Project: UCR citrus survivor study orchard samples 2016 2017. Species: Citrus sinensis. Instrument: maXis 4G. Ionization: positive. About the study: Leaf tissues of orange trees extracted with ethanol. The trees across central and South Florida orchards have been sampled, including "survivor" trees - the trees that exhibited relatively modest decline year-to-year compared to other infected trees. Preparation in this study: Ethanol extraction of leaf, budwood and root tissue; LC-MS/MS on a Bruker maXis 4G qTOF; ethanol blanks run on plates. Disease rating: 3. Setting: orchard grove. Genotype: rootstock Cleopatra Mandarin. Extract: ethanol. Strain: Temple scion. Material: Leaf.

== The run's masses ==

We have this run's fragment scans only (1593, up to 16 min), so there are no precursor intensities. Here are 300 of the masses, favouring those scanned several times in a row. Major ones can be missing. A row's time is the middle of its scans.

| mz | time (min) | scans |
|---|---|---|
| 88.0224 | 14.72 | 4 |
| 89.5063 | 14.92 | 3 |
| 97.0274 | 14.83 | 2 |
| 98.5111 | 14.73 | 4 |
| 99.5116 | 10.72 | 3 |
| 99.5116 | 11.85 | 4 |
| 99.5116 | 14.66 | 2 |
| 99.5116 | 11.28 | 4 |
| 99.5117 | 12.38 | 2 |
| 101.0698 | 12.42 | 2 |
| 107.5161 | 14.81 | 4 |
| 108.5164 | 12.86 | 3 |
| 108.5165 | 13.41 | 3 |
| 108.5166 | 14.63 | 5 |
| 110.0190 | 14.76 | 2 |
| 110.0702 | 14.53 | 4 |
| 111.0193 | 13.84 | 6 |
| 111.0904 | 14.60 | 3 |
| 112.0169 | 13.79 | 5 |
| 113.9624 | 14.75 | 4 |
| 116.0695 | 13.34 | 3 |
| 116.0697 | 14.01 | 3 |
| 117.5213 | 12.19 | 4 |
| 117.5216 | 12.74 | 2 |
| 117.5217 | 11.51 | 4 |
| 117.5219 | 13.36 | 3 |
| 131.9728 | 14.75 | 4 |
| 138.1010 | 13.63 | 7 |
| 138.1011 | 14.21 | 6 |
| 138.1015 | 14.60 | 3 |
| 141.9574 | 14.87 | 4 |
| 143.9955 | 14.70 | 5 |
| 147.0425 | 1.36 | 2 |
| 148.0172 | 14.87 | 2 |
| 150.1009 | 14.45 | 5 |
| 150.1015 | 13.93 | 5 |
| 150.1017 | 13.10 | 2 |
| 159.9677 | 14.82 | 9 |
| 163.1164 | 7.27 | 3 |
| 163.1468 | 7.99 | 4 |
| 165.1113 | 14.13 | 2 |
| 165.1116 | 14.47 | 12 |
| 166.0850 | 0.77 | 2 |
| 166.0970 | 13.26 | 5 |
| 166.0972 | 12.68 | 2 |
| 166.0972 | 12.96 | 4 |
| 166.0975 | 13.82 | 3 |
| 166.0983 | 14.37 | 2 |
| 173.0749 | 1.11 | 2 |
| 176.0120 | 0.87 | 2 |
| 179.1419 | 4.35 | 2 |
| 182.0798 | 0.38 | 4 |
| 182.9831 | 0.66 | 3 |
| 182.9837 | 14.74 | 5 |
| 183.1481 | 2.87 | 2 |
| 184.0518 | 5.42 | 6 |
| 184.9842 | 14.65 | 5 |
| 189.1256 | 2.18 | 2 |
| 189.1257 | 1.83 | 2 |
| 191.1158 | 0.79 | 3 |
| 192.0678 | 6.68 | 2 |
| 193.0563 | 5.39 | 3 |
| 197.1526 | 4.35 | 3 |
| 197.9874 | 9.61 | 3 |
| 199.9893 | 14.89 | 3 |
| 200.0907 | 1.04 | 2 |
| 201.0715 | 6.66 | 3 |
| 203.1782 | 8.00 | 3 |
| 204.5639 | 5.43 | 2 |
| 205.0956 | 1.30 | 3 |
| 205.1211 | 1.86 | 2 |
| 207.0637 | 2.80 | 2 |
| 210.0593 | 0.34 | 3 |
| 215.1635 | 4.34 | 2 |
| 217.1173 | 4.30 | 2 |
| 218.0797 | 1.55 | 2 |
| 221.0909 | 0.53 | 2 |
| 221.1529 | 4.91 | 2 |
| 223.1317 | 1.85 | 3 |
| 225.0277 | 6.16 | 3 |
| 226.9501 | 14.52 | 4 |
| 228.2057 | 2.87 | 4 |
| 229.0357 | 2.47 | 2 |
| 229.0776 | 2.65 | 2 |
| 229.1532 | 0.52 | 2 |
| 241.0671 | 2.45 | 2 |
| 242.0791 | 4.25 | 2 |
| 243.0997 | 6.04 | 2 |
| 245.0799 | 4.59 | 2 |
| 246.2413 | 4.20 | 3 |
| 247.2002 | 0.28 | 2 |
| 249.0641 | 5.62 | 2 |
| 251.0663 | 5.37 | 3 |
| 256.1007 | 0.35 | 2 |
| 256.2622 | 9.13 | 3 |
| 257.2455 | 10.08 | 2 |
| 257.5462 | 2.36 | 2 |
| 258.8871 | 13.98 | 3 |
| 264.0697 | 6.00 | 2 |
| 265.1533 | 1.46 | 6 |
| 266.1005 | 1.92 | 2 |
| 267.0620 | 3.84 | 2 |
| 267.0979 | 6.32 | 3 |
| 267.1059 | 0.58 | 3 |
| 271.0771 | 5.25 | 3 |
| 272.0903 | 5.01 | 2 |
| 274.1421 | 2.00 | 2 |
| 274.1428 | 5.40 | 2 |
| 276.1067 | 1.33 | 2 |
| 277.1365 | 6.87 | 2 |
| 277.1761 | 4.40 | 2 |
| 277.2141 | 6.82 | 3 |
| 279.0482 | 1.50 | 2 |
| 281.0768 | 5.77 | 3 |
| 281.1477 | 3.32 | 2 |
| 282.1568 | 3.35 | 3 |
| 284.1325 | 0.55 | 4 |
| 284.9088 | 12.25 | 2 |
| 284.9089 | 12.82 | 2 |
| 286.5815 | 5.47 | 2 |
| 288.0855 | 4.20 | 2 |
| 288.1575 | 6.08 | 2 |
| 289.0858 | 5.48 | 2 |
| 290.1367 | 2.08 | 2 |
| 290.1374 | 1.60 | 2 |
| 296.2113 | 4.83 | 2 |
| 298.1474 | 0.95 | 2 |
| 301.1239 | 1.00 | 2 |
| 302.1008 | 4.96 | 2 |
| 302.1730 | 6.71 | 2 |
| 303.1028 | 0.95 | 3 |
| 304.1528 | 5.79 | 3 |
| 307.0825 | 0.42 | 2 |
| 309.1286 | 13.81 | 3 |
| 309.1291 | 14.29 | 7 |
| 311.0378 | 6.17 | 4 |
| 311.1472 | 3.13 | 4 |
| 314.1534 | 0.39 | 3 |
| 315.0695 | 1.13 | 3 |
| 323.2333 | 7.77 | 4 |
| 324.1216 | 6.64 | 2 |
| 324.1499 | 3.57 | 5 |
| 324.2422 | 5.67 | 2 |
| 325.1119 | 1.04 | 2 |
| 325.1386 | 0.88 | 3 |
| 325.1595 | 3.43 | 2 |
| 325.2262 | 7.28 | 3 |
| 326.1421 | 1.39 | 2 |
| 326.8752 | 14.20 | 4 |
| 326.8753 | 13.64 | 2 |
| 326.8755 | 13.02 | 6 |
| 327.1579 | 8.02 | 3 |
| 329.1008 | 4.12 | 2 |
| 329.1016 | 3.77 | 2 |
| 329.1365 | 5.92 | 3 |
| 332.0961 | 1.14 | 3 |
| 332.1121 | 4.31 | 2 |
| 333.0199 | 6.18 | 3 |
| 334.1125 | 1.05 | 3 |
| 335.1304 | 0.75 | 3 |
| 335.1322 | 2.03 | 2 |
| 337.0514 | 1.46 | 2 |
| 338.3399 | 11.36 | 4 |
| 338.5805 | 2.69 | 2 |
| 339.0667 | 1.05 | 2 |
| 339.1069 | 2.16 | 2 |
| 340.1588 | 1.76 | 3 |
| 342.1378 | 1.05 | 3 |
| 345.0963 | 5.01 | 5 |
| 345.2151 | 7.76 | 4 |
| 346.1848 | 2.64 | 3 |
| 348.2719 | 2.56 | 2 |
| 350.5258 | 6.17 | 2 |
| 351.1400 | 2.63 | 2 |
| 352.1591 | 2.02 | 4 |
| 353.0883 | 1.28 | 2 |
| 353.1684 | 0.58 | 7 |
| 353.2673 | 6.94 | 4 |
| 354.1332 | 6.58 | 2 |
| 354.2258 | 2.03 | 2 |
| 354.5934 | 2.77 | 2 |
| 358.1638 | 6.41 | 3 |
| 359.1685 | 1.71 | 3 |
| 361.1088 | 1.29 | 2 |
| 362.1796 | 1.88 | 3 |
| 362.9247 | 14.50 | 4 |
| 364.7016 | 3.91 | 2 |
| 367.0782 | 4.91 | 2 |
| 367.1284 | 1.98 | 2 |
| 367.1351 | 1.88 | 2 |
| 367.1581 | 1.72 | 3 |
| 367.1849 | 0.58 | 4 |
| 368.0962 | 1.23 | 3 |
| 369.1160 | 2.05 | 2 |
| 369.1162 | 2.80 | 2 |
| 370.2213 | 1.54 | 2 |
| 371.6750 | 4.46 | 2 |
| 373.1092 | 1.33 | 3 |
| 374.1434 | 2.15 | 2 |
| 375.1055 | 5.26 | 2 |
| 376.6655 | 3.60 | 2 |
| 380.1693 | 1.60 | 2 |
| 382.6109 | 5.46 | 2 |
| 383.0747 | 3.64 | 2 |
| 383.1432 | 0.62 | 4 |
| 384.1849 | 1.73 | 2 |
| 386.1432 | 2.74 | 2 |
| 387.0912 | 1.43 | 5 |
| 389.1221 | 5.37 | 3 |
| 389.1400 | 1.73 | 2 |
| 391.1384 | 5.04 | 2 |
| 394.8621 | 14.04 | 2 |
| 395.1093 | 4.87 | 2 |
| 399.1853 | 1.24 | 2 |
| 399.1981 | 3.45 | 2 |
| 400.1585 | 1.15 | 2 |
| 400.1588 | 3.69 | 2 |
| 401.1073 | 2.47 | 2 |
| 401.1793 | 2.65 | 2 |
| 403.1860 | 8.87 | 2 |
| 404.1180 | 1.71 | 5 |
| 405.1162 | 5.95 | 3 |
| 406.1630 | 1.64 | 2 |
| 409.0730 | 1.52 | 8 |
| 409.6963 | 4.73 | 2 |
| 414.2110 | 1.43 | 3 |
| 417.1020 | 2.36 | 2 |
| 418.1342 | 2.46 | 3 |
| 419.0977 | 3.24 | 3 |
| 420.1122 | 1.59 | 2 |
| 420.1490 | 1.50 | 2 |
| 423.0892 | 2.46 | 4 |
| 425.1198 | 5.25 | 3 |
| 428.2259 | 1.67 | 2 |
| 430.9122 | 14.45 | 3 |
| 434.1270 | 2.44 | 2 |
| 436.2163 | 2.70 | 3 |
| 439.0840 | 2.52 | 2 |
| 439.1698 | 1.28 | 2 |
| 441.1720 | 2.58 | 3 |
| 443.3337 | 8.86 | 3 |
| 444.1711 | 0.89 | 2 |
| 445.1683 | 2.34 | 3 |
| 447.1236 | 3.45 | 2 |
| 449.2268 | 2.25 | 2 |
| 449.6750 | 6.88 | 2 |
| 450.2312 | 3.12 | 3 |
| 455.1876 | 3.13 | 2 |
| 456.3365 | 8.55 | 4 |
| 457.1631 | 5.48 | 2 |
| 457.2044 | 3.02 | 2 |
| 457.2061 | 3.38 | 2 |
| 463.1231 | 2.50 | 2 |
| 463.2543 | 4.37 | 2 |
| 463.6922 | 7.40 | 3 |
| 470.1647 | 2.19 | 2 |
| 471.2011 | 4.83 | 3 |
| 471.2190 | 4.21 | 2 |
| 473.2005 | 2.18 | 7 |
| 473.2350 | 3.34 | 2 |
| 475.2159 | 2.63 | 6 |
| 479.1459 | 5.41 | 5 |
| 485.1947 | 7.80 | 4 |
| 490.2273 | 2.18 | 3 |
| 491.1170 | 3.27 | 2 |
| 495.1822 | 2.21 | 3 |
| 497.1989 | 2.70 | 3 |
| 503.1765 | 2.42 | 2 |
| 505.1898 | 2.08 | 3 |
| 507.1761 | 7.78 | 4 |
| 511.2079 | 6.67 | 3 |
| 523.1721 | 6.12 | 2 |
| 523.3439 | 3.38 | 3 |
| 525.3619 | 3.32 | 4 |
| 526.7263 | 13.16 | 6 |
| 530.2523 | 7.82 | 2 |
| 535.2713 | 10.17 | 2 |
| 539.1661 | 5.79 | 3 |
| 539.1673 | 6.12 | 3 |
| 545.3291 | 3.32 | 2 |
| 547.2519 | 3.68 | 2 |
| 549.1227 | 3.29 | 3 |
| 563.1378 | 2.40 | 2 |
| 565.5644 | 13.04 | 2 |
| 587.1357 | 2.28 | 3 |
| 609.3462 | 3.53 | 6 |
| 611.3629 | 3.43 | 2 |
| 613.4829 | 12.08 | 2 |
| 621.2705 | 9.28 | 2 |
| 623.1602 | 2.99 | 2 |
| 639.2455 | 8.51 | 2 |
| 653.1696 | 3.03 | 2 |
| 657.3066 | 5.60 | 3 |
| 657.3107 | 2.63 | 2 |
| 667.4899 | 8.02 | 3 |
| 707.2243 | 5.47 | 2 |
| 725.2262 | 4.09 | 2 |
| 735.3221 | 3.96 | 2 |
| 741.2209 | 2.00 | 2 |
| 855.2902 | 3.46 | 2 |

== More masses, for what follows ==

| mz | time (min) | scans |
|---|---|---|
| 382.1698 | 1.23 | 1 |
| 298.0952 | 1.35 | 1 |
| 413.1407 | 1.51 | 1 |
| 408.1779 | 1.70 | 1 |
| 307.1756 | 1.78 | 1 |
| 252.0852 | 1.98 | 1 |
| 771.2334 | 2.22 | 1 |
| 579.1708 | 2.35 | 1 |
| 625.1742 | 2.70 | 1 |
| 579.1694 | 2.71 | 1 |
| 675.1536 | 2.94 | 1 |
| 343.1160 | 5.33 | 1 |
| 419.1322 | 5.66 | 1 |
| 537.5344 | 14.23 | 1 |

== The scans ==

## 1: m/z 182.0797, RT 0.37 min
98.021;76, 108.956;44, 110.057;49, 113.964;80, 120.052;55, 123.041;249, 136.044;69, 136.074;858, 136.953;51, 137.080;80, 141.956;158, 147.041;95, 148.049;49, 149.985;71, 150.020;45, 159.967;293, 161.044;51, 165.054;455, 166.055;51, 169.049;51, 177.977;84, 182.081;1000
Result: [M+H]+ of C9H11NO3: Tyrosine, NC(Cc1ccc(O)cc1)C(=O)O. A better scan would help confirm this. Estimated probability 0.91.
Assigned peaks:
- 136.074 C8H10NO+ tyrosine immonium
- 165.054 C9H9O3+ (NH3 lost)
- 182.081 precursor
Chance of each structure for C9H11NO3 [M+H]+:
- Tyrosine, NC(Cc1ccc(O)cc1)C(=O)O (91%)
- none of these (9%)

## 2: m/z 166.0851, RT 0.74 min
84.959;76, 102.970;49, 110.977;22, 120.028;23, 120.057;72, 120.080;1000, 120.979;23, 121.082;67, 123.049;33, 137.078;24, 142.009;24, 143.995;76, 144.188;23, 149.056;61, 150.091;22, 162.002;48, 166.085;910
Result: Likely Phenylalanine, NC(Cc1ccccc1)C(=O)O (C9H11NO2, [M+H]+). A better scan would help confirm this. Estimated probability 0.78.
Assigned peaks:
- 120.080 C8H10N+ phenylalanine immonium
- 166.085 precursor
Chance of each structure for C9H11NO2 [M+H]+:
- Phenylalanine, NC(Cc1ccccc1)C(=O)O (78%)
- none of these (22%)

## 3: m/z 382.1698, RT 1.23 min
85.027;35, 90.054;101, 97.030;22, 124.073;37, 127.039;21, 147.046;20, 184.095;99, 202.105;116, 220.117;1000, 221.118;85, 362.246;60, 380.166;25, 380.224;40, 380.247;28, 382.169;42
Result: Tentatively CC(C)(COC1OC(CO)C(O)C(O)C1O)C(O)C(=O)NCCC(=O)O or a related isomer (C15H27NO10, [M+H]+). Estimated probability 0.53.
Assigned peaks:
- 90.054 C3H8NO2+
- 184.095 C9H14NO3+
- 220.117 C9H18NO5+
- 382.169 precursor
Chance of each structure for C15H27NO10 [M+H]+:
- CC(C)(COC1OC(CO)C(O)C(O)C1O)C(O)C(=O)NCCC(=O)O (22%)
- none of these (78%)

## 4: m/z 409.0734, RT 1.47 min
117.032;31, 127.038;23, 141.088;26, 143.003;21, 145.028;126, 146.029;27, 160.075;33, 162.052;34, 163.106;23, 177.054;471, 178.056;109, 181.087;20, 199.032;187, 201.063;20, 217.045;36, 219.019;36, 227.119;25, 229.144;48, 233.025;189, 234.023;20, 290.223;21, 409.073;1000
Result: Likely O-Feruloylgalactaric acid, COc1cc(C=CC(=O)OC(C(=O)O)C(O)C(O)C(O)C(=O)O)ccc1O (C16H18O11, [M+Na]+). Estimated probability 0.81. Class: Organooxygen compounds.
Assigned peaks:
- 117.032 C6H6NaO+
- 145.028 C9H5O2+
- 177.054 C10H9O3+ feruloyl acylium
- 181.087 C10H13O3+
- 217.045 C10H10NaO4+
- 233.025 C6H10NaO8+
- 409.073 precursor
Chance of each structure for C16H18O11 [M+Na]+:
- O-Feruloylgalactaric acid, COc1cc(C=CC(=O)OC(C(=O)O)C(O)C(O)C(O)C(=O)O)ccc1O (81%)
- none of these (19%)

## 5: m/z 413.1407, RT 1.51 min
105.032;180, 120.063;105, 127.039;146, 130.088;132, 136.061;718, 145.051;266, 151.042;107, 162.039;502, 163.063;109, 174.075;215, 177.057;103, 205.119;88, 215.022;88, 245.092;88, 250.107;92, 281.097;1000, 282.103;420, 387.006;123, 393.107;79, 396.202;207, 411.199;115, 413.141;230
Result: [M+H]+ of C15H20N6O8; probably N6-Threonylcarbamoyladenosine, CC(O)C(NC(=O)Nc1ncnc2c1ncn2C1OC(CO)C(O)C1O)C(=O)O or a near isomer. Estimated probability 0.75.
Assigned peaks:
- 127.039 C6H7O3+
- 162.039 C5H8NO5+
- 174.075 C7H12NO4+
- 245.092 C13H13N2O3+
- 413.141 precursor
Chance of each structure for C15H20N6O8 [M+H]+:
- N6-Threonylcarbamoyladenosine, CC(O)C(NC(=O)Nc1ncnc2c1ncn2C1OC(CO)C(O)C1O)C(=O)O (43%)
- CC(O)C(NC(=O)Nc1ncnc2c1ncn2C1(CO)OCC(O)C1O)C(=O)O (5%)
- CC(O)C(NC(=O)Nc1ncnc2c1ncn2C1(O)COC(CO)C1O)C(=O)O (5%)
- CC(O)C(N)C(=O)OC(=O)Nc1ncnc2c1ncn2C1OC(CO)C(O)C1O (4%)
- none of these (43%)

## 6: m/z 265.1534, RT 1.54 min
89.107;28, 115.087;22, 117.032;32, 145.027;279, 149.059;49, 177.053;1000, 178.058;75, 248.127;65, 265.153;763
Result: [M+H]+, C14H20N2O3, COc1cc(C=CC(=O)NCCCCN)ccc1O, Feruloylputrescine [level 2].
Assigned peaks:
- 89.107 C4H13N2+
- 115.087 C5H11N2O+
- 117.032 C8H5O+
- 145.027 C9H5O2+
- 149.059 C9H9O2+
- 177.053 C10H9O3+ feruloyl acylium
- 248.127 C14H18NO3+ (NH3 lost)
- 265.153 precursor

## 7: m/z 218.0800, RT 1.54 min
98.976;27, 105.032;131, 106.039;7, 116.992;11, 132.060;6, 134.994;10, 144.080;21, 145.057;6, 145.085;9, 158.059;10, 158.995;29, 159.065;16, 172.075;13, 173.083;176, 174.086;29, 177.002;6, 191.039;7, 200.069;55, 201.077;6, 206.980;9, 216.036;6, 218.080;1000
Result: [M+H]+ of C12H11NO3; best candidate, uncertain: 2-(1-methyl-4-oxoquinolin-2-yl)acetic acid, Cn1c(CC(=O)O)cc(=O)c2ccccc21. Estimated probability 0.52.
Assigned peaks:
- 105.032 C7H5O+
- 144.080 C10H10N+ (C2H2O3 lost)
- 158.059 C10H8NO+ (C2H4O2 lost)
- 172.075 C11H10NO+ (CH2O2 lost)
- 200.069 C12H10NO2+ (H2O lost)
- 218.080 precursor
Chance of each structure for C12H11NO3 [M+H]+:
- 2-(1-methyl-4-oxoquinolin-2-yl)acetic acid, Cn1c(CC(=O)O)cc(=O)c2ccccc21 (52%)
- 2-(1-methyl-2-oxoquinolin-4-yl)acetic acid, Cn1c(=O)cc(CC(=O)O)c2ccccc21 (6%)
- none of these (42%)

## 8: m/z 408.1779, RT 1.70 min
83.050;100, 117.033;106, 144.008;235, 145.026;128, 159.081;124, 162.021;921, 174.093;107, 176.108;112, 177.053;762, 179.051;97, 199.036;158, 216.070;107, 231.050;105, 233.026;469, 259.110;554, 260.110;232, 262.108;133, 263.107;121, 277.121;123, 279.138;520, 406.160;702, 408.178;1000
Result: Tentatively CCCC(CCO)SCC(NC(=O)CCC(N)C(=O)O)C(=O)NCC(=O)O or a related isomer (C16H29N3O7S, [M+H]+). Estimated probability 0.51.
Assigned peaks:
- 83.050 C5H7O+
- 117.033 C8H5O+
- 159.081 C11H11O+
- 162.021 C5H8NO3S+
- 174.093 C8H16NOS+
- 176.108 C11H14NO+
- 199.036 C4H11N2O5S+
- 216.070 C9H14NO3S+
- 231.050 C9H11O7+
- 259.110 C11H19N2O3S+
- 260.110 C15H18NOS+
- 263.107 C10H19N2O4S+
- 277.121 C11H21N2O4S+
- 279.138 C11H23N2O4S+
- 408.178 precursor
Chance of each structure for C16H29N3O7S [M+H]+:
- CCCC(CCO)SCC(NC(=O)CCC(N)C(=O)O)C(=O)NCC(=O)O (23%)
- none of these (77%)

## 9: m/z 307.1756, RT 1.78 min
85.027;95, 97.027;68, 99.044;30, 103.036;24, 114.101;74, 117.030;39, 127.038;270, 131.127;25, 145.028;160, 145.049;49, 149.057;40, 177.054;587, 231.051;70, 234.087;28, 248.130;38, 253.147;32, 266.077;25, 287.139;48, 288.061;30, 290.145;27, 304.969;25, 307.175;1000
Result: [M+H]+ of C15H22N4O3; best candidate, uncertain: Feruloyl agmatine, COc1cc(C=CC(=O)NCCCCNC(=N)N)ccc1O. Estimated probability 0.57.
Assigned peaks:
- 99.044 C5H7O2+
- 114.101 C5H12N3+
- 117.030 C3H5N2O3+
- 127.038 C6H7O3+
- 145.028 C9H5O2+
- 145.049 C7H5N4+
- 177.054 C10H9O3+
- 234.087 C11H12N3O3+ (C4H11N lost)
- 253.147 C15H17N4+ (3 H2O lost)
- 307.175 precursor
Chance of each structure for C15H22N4O3 [M+H]+:
- Feruloyl agmatine, COc1cc(C=CC(=O)NCCCCNC(=N)N)ccc1O (57%)
- COc1cc(C=CC(=O)NC(N)=NCCCCN)ccc1O (5%)
- none of these (38%)

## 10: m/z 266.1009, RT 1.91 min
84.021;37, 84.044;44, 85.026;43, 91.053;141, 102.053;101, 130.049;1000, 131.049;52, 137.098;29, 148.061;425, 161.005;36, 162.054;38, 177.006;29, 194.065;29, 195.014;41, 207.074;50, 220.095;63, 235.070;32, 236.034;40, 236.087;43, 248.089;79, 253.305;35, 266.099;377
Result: C13H15NO5, [M+H]+: N-Phenylacetylglutamic acid or an isomer (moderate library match). O=C(O)CCC(NC(=O)Cc1ccccc1)C(=O)O.
Assigned peaks:
- 84.044 C4H6NO+
- 91.053 C7H7+
- 130.049 C5H8NO3+
- 148.061 C5H10NO4+
- 220.095 C12H14NO3+ (CH2O2 lost)
- 266.099 precursor

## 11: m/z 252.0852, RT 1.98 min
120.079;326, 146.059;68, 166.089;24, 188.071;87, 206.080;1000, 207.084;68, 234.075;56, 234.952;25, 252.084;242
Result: Likely n-carboxyacetyl-d-phenylalanine, O=C(O)CC(=O)NC(Cc1ccccc1)C(=O)O (C12H13NO5, [M+H]+). Estimated probability 0.73.
Assigned peaks:
- 146.059 C9H8NO+
- 188.071 C11H10NO2+ (CH2O2 + H2O lost)
- 206.080 C11H12NO3+ (CH2O2 lost)
- 234.075 C12H12NO4+ (H2O lost)
- 252.084 precursor
Chance of each structure for C12H13NO5 [M+H]+:
- n-carboxyacetyl-d-phenylalanine, O=C(O)CC(=O)NC(Cc1ccccc1)C(=O)O (73%)
- none of these (27%)

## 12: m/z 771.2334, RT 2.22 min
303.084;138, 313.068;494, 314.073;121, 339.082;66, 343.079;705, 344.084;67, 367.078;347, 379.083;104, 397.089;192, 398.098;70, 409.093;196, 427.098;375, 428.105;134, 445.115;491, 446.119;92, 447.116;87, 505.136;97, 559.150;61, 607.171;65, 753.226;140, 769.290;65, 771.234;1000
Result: Tentatively 7-O-[alpha-rhamnosyl-(1->2)-glucosyl]isoscoparin, COc1cc(-c2cc(=O)c3c(O)c(C4OC(CO)C(O)C(O)C4O)c(OC4OC(CO)C(O)C(O)C4OC4OC(C)C(O)C(O)C4O)cc3o2)ccc1O or a related isomer (C34H42O20, [M+H]+). Estimated probability 0.52.
Assigned peaks:
- 303.084 C16H15O6+
- 313.068 C17H13O6+
- 343.079 C18H15O7+
- 397.089 C21H17O8+
- 409.093 C22H17O8+
- 427.098 C22H19O9+
- 447.116 C18H23O13+
- 559.150 C20H31O18+
- 607.171 C21H35O20+
- 753.226 C34H41O19+ (H2O lost)
- 771.234 precursor

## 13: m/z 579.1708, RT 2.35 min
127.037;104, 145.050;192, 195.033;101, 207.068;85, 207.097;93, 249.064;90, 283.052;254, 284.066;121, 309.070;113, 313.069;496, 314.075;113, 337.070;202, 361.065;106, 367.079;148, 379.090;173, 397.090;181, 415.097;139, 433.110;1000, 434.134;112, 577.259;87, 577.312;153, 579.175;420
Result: [M+H]+ of C27H30O14: Vitexin-2''-O-rhamnoside, CC1OC(OC2C(c3c(O)cc(O)c4c(=O)cc(-c5ccc(O)cc5)oc34)OC(CO)C(O)C2O)C(O)C(O)C1O, or an isomer much like it. Estimated probability 0.93.
Assigned peaks:
- 145.050 C6H9O4+
- 313.069 C17H13O6+
- 337.070 C19H13O6+
- 367.079 C20H15O7+
- 397.090 C21H17O8+
- 433.110 C21H21O10+
- 579.175 precursor
Chance of each structure for C27H30O14 [M+H]+:
- Vitexin-2''-O-rhamnoside, CC1OC(OC2C(c3c(O)cc(O)c4c(=O)cc(-c5ccc(O)cc5)oc34)OC(CO)C(O)C2O)C(O)C(O)C1O (27%)
- CC1OC(OC2C(c3cc(-c4cc(=O)c5c(O)cc(O)cc5o4)ccc3O)OC(CO)C(O)C2O)C(O)C(O)C1O (3%)
- none of these (70%)

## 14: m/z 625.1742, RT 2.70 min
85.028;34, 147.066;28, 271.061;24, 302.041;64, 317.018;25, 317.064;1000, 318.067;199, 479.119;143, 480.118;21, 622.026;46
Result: Putatively isorhamnetin-3-O-rutinoside (C28H32O16, [M+H]+): COc1cc(-c2oc3cc(O)cc(O)c3c(=O)c2OC2OC(COC3OC(C)C(O)C(O)C3O)C(O)C(O)C2O)ccc1O Could also be Isorhamnetin 3-O-neohesperidoside (COc1cc(-c2oc3cc(O)cc(O)c3c(=O)c2OC2OC(CO)C(O)C(O)C2OC2OC(C)C(O)C(O)C2O)ccc1O).
Assigned peaks:
- 85.028 C4H5O2+
- 147.066 C6H11O4+
- 317.064 C16H13O7+
- 479.119 C22H23O12+

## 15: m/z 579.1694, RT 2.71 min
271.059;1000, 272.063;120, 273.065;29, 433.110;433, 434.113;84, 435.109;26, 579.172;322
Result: Tentatively Isorhoifolin, CC1OC(OCC2OC(Oc3cc(O)c4c(=O)cc(-c5ccc(O)cc5)oc4c3)C(O)C(O)C2O)C(O)C(O)C1O or a related isomer (C27H30O14, [M+H]+). Estimated probability 0.68.
Assigned peaks:
- 271.059 C15H11O5+
- 433.110 C21H21O10+
- 579.172 precursor

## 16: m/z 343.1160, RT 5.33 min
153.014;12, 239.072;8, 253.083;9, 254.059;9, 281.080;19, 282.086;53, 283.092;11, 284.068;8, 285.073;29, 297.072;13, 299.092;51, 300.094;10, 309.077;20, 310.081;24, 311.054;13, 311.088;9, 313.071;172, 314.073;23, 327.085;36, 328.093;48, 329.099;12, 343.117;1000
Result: Putatively Scutellarein tetramethyl ether (C19H18O6, [M+H]+): COc1ccc(-c2cc(=O)c3c(OC)c(OC)c(OC)cc3o2)cc1.
Assigned peaks:
- 281.080 C17H13O4+ (C2H6O2 lost)
- 285.073 C16H13O5+ (C3H6O lost)
- 299.092 C17H15O5+ (C2H4O lost)
- 309.077 C18H13O5+
- 313.071 C17H13O6+ (C2H6 lost)
- 327.085 C18H15O6+ (CH4 lost)
- 343.117 precursor

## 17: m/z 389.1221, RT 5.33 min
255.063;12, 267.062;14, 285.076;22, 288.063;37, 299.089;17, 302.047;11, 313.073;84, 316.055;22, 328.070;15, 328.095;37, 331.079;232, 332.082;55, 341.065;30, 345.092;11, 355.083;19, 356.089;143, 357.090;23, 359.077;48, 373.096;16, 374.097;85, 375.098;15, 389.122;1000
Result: [M+H]+ of C20H20O8: Artemetin, COc1ccc(-c2oc3cc(OC)c(OC)c(O)c3c(=O)c2OC)cc1OC, or an isomer much like it. Estimated probability 0.98.
Assigned peaks:
- 255.063 C15H11O4+
- 285.076 C16H13O5+
- 299.089 C17H15O5+ (C3H6O3 lost)
- 313.073 C17H13O6+ (C3H8O2 lost)
- 331.079 C17H15O7+ (C3H6O lost)
- 341.065 C18H13O7+
- 355.083 C19H15O7+
- 359.077 C18H15O8+ (C2H6 lost)
- 389.122 precursor
Chance of each structure for C20H20O8 [M+H]+:
- Artemetin, COc1ccc(-c2oc3cc(OC)c(OC)c(O)c3c(=O)c2OC)cc1OC (21%)
- none of these (79%)

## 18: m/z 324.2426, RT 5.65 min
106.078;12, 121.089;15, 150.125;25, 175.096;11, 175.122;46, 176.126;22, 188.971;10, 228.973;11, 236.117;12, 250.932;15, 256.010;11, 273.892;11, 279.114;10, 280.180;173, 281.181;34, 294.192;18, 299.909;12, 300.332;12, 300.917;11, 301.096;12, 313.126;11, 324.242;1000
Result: Likely 4-[4-(diethylamino)benzenecarboximidoyl]-N,N-diethylaniline, CCN(CC)c1ccc(C(=N)c2ccc(N(CC)CC)cc2)cc1 (C21H29N3, [M+H]+). Estimated probability 0.72.
Assigned peaks:
- 175.122 C11H15N2+
- 280.180 C18H22N3+ (C3H8 lost)
- 324.242 precursor
Chance of each structure for C21H29N3 [M+H]+:
- 4-[4-(diethylamino)benzenecarboximidoyl]-N,N-diethylaniline, CCN(CC)c1ccc(C(=N)c2ccc(N(CC)CC)cc2)cc1 (72%)
- none of these (28%)

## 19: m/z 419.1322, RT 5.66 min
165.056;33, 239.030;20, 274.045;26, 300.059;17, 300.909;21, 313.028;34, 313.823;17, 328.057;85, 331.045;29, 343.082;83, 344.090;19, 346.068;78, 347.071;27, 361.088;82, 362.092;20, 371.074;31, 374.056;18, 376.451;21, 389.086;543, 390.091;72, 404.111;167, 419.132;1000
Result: Tentatively 7-Hydroxy-3,3',4',5,6,8-hexamethoxyflavone, COc1ccc(-c2oc3c(OC)c(O)c(OC)c(OC)c3c(=O)c2OC)cc1OC or a related isomer (C21H22O9, [M+H]+). Estimated probability 0.52.
Assigned peaks:
- 165.056 C9H9O3+
- 331.045 C16H11O8+ (C5H12O lost)
- 343.082 C18H15O7+ (C3H8O2 lost)
- 371.074 C19H15O8+
- 389.086 C19H17O9+ (C2H6 lost)
- 419.132 precursor

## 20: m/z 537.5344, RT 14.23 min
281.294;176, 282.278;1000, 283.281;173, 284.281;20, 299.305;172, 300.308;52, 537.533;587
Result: Tentatively N-[2-(hexadecanoylamino)ethyl]hexadecanamide, CCCCCCCCCCCCCCCC(=O)NCCNC(=O)CCCCCCCCCCCCCCC or a related isomer (C34H68N2O2, [M+H]+). Estimated probability 0.68.
Assigned peaks:
- 281.294 C18H37N2+
- 282.278 C18H36NO+
- 299.305 C18H39N2O+
- 537.533 precursor

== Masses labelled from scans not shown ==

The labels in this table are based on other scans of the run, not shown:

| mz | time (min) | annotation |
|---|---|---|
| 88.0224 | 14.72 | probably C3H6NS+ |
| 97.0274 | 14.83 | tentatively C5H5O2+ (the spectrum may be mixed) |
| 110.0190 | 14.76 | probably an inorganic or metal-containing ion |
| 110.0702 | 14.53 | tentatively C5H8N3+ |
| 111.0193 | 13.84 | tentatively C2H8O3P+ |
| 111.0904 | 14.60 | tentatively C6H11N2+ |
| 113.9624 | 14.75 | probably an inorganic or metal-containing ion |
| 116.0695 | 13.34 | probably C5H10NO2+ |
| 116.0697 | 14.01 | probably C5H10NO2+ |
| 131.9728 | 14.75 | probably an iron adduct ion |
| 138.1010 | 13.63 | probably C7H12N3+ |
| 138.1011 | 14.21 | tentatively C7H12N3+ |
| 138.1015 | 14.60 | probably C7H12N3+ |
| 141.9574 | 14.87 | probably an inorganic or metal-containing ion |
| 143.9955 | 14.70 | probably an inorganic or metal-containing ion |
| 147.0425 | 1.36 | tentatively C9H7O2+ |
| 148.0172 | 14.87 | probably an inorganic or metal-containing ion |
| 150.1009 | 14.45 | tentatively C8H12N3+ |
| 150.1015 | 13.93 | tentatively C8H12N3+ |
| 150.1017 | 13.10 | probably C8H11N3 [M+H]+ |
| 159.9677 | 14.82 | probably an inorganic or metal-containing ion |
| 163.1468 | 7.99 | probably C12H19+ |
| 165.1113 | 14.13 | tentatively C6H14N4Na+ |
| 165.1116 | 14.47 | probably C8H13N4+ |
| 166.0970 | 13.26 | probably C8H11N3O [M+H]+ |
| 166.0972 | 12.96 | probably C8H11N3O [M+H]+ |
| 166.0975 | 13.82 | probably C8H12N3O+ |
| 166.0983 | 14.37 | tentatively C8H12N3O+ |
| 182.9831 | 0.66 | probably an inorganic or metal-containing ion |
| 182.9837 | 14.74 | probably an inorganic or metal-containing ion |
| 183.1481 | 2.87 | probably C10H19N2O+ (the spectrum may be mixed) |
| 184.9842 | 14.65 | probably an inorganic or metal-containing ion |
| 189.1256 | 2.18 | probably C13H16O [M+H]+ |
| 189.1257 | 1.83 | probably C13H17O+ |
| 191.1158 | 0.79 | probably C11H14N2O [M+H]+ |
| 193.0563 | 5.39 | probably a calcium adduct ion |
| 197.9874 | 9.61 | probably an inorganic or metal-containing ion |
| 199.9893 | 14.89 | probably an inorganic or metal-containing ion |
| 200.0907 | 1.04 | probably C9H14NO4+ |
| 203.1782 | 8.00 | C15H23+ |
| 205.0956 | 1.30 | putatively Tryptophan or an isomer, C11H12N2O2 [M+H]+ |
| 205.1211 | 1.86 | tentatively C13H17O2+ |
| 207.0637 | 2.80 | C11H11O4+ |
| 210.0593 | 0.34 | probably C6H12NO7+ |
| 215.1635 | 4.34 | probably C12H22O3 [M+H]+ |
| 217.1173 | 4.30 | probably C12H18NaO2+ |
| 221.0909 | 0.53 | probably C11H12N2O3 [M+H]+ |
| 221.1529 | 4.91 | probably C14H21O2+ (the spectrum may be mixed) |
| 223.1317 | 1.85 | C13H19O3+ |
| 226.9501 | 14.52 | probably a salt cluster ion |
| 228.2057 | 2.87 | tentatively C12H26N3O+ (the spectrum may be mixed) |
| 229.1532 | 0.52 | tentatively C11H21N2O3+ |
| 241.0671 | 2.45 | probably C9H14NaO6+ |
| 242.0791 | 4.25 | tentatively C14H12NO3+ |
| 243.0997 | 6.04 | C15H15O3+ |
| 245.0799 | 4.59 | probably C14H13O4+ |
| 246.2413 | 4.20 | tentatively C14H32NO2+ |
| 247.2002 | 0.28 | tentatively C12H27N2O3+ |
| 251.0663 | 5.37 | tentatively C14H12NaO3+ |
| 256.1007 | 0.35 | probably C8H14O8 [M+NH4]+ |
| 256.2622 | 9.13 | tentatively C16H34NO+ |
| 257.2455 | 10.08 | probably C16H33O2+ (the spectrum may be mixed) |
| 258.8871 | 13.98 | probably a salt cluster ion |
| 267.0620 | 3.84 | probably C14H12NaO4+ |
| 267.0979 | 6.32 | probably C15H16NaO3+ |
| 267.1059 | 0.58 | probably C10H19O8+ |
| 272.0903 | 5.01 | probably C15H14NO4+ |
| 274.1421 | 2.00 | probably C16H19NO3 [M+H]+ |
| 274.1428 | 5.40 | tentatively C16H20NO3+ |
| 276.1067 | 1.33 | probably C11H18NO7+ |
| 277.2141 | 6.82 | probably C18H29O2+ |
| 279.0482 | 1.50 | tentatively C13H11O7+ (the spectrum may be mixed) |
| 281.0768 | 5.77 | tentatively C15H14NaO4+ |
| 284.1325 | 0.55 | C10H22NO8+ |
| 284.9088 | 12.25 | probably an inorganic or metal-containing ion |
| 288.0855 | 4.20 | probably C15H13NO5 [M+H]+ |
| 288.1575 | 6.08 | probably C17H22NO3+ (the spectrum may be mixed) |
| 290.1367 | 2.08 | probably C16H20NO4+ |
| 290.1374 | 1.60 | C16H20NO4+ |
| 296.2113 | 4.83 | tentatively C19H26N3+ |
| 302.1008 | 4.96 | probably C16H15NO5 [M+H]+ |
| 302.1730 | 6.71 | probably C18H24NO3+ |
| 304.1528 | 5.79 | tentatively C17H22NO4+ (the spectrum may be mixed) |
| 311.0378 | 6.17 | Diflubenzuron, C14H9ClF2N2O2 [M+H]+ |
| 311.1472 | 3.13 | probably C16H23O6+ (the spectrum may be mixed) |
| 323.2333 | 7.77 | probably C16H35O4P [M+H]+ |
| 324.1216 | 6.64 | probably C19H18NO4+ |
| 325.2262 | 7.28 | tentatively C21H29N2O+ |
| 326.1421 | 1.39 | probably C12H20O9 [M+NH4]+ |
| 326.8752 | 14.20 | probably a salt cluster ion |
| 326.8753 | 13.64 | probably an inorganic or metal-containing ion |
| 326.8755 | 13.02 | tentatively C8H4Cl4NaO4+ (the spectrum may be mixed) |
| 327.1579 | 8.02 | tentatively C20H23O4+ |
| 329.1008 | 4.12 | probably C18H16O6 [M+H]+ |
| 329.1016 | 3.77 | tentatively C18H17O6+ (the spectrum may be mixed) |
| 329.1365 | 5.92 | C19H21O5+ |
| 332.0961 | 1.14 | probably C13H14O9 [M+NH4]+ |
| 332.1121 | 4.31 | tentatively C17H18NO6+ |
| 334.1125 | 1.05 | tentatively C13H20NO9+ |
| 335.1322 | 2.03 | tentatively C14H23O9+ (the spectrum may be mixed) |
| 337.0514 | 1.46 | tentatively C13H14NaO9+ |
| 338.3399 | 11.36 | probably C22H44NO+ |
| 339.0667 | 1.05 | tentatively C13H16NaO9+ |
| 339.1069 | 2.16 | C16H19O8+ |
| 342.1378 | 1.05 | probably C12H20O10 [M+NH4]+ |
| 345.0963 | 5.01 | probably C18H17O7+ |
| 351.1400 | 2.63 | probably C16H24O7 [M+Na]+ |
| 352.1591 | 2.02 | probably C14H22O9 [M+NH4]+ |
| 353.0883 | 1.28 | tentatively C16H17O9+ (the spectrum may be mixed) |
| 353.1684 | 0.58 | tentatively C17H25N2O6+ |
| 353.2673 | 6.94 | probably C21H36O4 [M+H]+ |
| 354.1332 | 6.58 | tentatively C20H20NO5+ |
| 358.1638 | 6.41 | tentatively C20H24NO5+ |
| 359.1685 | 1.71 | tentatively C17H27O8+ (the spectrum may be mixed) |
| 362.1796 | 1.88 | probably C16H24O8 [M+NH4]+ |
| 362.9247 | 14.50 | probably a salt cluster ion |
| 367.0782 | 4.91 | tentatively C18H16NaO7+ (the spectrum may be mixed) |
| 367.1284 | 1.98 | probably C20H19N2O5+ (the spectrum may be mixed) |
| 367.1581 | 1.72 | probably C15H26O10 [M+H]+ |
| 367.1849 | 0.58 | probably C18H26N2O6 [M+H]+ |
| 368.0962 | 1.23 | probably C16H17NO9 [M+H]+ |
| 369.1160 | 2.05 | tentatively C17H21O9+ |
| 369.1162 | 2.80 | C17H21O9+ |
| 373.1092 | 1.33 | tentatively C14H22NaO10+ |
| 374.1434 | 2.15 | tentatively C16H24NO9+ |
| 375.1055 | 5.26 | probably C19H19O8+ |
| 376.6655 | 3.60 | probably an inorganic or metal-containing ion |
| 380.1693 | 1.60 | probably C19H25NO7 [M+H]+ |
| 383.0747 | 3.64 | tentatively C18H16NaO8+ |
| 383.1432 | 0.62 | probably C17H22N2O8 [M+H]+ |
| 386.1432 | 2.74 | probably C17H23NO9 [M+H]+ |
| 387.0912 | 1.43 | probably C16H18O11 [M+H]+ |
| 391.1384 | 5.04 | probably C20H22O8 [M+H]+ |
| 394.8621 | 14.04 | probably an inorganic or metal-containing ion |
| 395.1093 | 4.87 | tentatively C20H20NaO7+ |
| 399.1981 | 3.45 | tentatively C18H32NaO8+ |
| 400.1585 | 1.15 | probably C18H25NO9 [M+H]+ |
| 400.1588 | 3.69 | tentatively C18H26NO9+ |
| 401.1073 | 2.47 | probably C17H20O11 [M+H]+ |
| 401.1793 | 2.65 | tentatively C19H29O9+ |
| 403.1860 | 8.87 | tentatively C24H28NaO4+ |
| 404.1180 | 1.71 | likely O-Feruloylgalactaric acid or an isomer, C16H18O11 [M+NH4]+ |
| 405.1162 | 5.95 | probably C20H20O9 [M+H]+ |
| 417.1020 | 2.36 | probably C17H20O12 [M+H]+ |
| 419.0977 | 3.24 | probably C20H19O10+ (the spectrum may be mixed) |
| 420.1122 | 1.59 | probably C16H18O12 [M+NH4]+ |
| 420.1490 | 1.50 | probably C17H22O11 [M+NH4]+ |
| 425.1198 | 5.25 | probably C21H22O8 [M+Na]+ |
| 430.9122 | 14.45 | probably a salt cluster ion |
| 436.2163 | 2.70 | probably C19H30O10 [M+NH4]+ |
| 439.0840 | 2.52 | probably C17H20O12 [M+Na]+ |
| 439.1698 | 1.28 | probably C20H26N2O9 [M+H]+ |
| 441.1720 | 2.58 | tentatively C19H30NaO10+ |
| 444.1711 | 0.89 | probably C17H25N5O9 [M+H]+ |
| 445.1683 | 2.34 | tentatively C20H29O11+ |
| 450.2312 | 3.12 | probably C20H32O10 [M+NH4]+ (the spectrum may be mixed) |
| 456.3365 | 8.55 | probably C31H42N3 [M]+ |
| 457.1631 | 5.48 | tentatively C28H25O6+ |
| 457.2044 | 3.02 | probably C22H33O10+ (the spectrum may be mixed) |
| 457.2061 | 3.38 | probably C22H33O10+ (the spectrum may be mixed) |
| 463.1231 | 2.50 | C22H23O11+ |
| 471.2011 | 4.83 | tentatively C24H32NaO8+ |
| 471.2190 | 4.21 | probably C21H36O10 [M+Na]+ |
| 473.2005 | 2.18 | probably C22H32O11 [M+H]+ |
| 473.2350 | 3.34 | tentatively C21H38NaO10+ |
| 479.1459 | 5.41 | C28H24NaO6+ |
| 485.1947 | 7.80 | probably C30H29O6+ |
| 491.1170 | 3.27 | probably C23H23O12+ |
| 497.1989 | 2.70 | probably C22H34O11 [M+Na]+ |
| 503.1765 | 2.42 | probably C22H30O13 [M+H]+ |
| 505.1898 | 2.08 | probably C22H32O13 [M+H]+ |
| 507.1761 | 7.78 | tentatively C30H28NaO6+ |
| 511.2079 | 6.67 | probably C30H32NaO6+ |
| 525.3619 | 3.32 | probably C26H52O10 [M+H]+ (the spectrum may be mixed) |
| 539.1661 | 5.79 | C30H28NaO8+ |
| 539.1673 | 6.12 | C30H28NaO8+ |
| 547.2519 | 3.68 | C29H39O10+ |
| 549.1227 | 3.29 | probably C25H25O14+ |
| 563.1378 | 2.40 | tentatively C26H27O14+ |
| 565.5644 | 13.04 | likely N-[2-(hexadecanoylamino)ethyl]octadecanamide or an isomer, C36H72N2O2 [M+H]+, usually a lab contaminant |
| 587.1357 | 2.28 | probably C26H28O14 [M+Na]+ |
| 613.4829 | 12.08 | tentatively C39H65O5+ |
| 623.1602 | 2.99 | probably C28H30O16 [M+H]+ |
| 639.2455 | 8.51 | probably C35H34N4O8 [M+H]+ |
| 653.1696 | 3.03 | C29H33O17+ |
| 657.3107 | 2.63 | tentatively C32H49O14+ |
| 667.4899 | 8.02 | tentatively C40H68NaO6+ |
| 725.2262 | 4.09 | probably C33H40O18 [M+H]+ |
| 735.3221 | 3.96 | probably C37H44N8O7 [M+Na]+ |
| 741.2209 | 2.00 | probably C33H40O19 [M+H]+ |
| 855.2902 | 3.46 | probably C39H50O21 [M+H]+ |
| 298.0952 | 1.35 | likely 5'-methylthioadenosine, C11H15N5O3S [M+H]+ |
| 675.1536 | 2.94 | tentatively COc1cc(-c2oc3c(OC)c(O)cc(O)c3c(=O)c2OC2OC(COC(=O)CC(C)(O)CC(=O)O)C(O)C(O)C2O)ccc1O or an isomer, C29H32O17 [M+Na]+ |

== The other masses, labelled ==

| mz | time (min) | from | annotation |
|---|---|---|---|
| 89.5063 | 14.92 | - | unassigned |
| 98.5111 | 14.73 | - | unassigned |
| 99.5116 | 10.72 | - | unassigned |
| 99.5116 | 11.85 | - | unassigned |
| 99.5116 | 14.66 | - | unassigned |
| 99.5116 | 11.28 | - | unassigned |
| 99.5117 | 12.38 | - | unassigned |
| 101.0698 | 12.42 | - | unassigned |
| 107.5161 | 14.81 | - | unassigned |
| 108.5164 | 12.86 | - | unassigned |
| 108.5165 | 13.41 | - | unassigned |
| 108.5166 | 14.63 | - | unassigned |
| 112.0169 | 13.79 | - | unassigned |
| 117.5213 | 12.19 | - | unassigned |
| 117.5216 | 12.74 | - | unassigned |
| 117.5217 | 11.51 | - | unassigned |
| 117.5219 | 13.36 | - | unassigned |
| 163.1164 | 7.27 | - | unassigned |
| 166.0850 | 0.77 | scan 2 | likely Phenylalanine, C9H11NO2 [M+H]+ |
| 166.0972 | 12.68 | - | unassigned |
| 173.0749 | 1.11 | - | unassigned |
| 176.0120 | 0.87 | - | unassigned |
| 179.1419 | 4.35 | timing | probably [M+H-2H2O]+ of the molecule that gives 215.1635 (C12H22O3) |
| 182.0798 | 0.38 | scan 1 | likely Tyrosine, C9H11NO3 [M+H]+ |
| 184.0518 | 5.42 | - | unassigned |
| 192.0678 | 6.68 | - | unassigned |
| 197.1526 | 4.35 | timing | probably [M+H-H2O]+ of the molecule that gives 215.1635 (C12H22O3) |
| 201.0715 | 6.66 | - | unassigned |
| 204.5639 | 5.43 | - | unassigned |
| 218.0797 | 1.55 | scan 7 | tentatively 2-(1-methyl-4-oxoquinolin-2-yl)acetic acid, C12H11NO3 [M+H]+ |
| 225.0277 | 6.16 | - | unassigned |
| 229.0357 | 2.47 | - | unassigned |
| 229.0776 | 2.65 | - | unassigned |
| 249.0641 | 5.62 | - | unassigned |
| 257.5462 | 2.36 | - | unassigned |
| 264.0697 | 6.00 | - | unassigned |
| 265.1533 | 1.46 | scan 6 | putatively Feruloylputrescine, C14H20N2O3 [M+H]+ |
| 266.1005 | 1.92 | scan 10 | tentatively N-Phenylacetylglutamic acid or an isomer, C13H15NO5 [M+H]+ |
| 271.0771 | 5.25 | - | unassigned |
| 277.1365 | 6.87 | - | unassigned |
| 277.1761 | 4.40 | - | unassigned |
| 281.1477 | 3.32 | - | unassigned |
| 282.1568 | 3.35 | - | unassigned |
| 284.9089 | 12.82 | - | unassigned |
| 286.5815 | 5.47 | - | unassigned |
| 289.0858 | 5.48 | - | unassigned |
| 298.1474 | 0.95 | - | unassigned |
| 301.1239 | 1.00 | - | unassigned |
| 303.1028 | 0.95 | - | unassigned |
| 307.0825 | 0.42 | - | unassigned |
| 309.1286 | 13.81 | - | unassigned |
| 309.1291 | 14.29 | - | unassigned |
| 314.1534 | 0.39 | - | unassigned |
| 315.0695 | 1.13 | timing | probably [M+H]+ of the molecule that gives 332.0961 (C13H14O9) |
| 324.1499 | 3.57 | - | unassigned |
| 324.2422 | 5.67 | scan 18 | likely 4-[4-(diethylamino)benzenecarboximidoyl]-N,N-diethylaniline, C21H29N3 [M+H]+, usually a lab contaminant |
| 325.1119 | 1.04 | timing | probably [M+H]+ of the molecule that gives 342.1378 (C12H20O10) |
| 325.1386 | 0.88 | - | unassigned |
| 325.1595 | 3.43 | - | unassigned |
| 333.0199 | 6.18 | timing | probably [M+Na]+ of the molecule that gives 311.0378 (Diflubenzuron) |
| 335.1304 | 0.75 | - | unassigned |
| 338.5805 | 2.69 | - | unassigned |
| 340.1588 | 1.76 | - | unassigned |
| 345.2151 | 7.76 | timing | probably [M+Na]+ of the molecule that gives 323.2333 (C16H35O4P) |
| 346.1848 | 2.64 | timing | probably [M+NH4]+ of the molecule that gives 351.1400 (C16H24O7) |
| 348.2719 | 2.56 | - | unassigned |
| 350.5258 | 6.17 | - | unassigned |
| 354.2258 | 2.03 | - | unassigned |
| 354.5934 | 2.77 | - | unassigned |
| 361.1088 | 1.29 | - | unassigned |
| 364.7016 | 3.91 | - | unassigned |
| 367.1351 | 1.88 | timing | probably [M+Na]+ of the molecule that gives 362.1796 (C16H24O8) |
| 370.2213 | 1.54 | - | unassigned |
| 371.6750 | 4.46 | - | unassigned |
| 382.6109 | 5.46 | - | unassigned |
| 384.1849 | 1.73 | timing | probably [M+NH4]+ of the molecule that gives 367.1581 (C15H26O10) |
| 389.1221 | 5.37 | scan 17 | Artemetin or an isomer, C20H20O8 [M+H]+ |
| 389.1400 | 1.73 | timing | probably [M+Na]+ of the molecule that gives 367.1581 (C15H26O10) |
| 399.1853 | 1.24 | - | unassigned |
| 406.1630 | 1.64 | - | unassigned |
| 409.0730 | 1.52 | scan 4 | likely O-Feruloylgalactaric acid, C16H18O11 [M+Na]+ |
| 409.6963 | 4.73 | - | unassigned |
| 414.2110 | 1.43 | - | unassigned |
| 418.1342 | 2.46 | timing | probably [M+NH4]+ of the molecule that gives 401.1073 (C17H20O11) |
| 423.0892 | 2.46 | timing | probably [M+Na]+ of the molecule that gives 401.1073 (C17H20O11) |
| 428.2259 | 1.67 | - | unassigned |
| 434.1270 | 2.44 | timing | probably [M+NH4]+ of the molecule that gives 439.0840 (C17H20O12) |
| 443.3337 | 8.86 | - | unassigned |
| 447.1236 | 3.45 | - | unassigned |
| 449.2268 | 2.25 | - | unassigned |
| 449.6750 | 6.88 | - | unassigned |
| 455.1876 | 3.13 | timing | probably [M+Na]+ of the molecule that gives 450.2312 (C20H32O10) |
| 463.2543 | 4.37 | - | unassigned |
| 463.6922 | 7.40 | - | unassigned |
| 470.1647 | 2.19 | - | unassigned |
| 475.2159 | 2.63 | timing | probably [M+H]+ of the molecule that gives 497.1989 (C22H34O11) |
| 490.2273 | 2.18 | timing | probably [M+NH4]+ of the molecule that gives 473.2005 (C22H32O11) |
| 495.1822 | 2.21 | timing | probably [M+Na]+ of the molecule that gives 473.2005 (C22H32O11) |
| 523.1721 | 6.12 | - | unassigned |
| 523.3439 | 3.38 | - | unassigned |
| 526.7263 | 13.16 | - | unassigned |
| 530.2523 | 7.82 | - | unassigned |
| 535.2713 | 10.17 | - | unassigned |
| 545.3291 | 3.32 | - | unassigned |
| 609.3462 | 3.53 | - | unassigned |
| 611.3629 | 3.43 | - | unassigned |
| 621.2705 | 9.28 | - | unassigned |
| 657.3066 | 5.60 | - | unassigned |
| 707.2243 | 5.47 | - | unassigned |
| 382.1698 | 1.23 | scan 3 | tentatively CC(C)(COC1OC(CO)C(O)C(O)C1O)C(O)C(=O)NCCC(=O)O or an isomer, C15H27NO10 [M+H]+ |
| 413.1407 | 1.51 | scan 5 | likely N6-Threonylcarbamoyladenosine or an isomer, C15H20N6O8 [M+H]+ |
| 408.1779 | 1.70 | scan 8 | tentatively CCCC(CCO)SCC(NC(=O)CCC(N)C(=O)O)C(=O)NCC(=O)O or an isomer, C16H29N3O7S [M+H]+ |
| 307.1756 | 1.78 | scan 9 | tentatively Feruloyl agmatine, C15H22N4O3 [M+H]+ |
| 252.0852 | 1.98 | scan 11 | likely n-carboxyacetyl-d-phenylalanine, C12H13NO5 [M+H]+ |
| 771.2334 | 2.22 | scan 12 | tentatively 7-O-[alpha-rhamnosyl-(1->2)-glucosyl]isoscoparin or an isomer, C34H42O20 [M+H]+ |
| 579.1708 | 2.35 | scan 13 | Vitexin-2''-O-rhamnoside or an isomer, C27H30O14 [M+H]+ |
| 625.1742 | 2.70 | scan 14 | putatively isorhamnetin-3-O-rutinoside or an isomer, C28H32O16 [M+H]+ |
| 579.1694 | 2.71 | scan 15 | tentatively Isorhoifolin or an isomer, C27H30O14 [M+H]+ |
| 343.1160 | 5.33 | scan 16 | putatively Scutellarein tetramethyl ether, C19H18O6 [M+H]+ |
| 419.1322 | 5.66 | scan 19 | tentatively 7-Hydroxy-3,3',4',5,6,8-hexamethoxyflavone or an isomer, C21H22O9 [M+H]+ |
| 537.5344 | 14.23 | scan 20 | tentatively N-[2-(hexadecanoylamino)ethyl]hexadecanamide or an isomer, C34H68N2O2 [M+H]+, usually a lab contaminant |

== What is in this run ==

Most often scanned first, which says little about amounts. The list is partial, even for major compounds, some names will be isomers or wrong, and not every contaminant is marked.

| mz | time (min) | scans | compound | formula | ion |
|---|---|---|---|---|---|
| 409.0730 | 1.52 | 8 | likely O-Feruloylgalactaric acid | C16H18O11 | [M+Na]+ |
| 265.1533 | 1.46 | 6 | putatively Feruloylputrescine | C14H20N2O3 | [M+H]+ |
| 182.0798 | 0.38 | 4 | likely Tyrosine | C9H11NO3 | [M+H]+ |
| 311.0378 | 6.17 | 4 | Diflubenzuron | C14H9ClF2N2O2 | [M+H]+ |
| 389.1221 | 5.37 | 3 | Artemetin or an isomer | C20H20O8 | [M+H]+ |
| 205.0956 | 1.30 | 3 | putatively Tryptophan or an isomer | C11H12N2O2 | [M+H]+ |
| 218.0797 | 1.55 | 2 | tentatively 2-(1-methyl-4-oxoquinolin-2-yl)acetic acid | C12H11NO3 | [M+H]+ |
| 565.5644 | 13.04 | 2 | likely N-[2-(hexadecanoylamino)ethyl]octadecanamide or an isomer, usually a lab contaminant | C36H72N2O2 | [M+H]+ |
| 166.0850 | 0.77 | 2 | likely Phenylalanine | C9H11NO2 | [M+H]+ |
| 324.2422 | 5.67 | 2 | likely 4-[4-(diethylamino)benzenecarboximidoyl]-N,N-diethylaniline, usually a lab contaminant | C21H29N3 | [M+H]+ |
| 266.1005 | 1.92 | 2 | tentatively N-Phenylacetylglutamic acid or an isomer | C13H15NO5 | [M+H]+ |
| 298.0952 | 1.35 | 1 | likely 5'-methylthioadenosine | C11H15N5O3S | [M+H]+ |
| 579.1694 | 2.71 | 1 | tentatively Isorhoifolin or an isomer | C27H30O14 | [M+H]+ |
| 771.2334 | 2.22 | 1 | tentatively 7-O-[alpha-rhamnosyl-(1->2)-glucosyl]isoscoparin or an isomer | C34H42O20 | [M+H]+ |
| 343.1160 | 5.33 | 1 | putatively Scutellarein tetramethyl ether | C19H18O6 | [M+H]+ |
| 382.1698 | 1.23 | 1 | tentatively CC(C)(COC1OC(CO)C(O)C(O)C1O)C(O)C(=O)NCCC(=O)O or an isomer | C15H27NO10 | [M+H]+ |
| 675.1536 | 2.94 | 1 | tentatively COc1cc(-c2oc3c(OC)c(O)cc(O)c3c(=O)c2OC2OC(COC(=O)CC(C)(O)CC(=O)O)C(O)C(O)C2O)ccc1O or an isomer | C29H32O17 | [M+Na]+ |
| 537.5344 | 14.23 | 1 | tentatively N-[2-(hexadecanoylamino)ethyl]hexadecanamide or an isomer, usually a lab contaminant | C34H68N2O2 | [M+H]+ |
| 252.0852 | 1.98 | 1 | likely n-carboxyacetyl-d-phenylalanine | C12H13NO5 | [M+H]+ |
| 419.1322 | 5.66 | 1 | tentatively 7-Hydroxy-3,3',4',5,6,8-hexamethoxyflavone or an isomer | C21H22O9 | [M+H]+ |
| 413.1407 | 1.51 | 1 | likely N6-Threonylcarbamoyladenosine or an isomer | C15H20N6O8 | [M+H]+ |
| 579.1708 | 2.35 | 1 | Vitexin-2''-O-rhamnoside or an isomer | C27H30O14 | [M+H]+ |
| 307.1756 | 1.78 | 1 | tentatively Feruloyl agmatine | C15H22N4O3 | [M+H]+ |
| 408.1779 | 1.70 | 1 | tentatively CCCC(CCO)SCC(NC(=O)CCC(N)C(=O)O)C(=O)NCC(=O)O or an isomer | C16H29N3O7S | [M+H]+ |
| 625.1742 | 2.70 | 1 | putatively isorhamnetin-3-O-rutinoside or an isomer | C28H32O16 | [M+H]+ |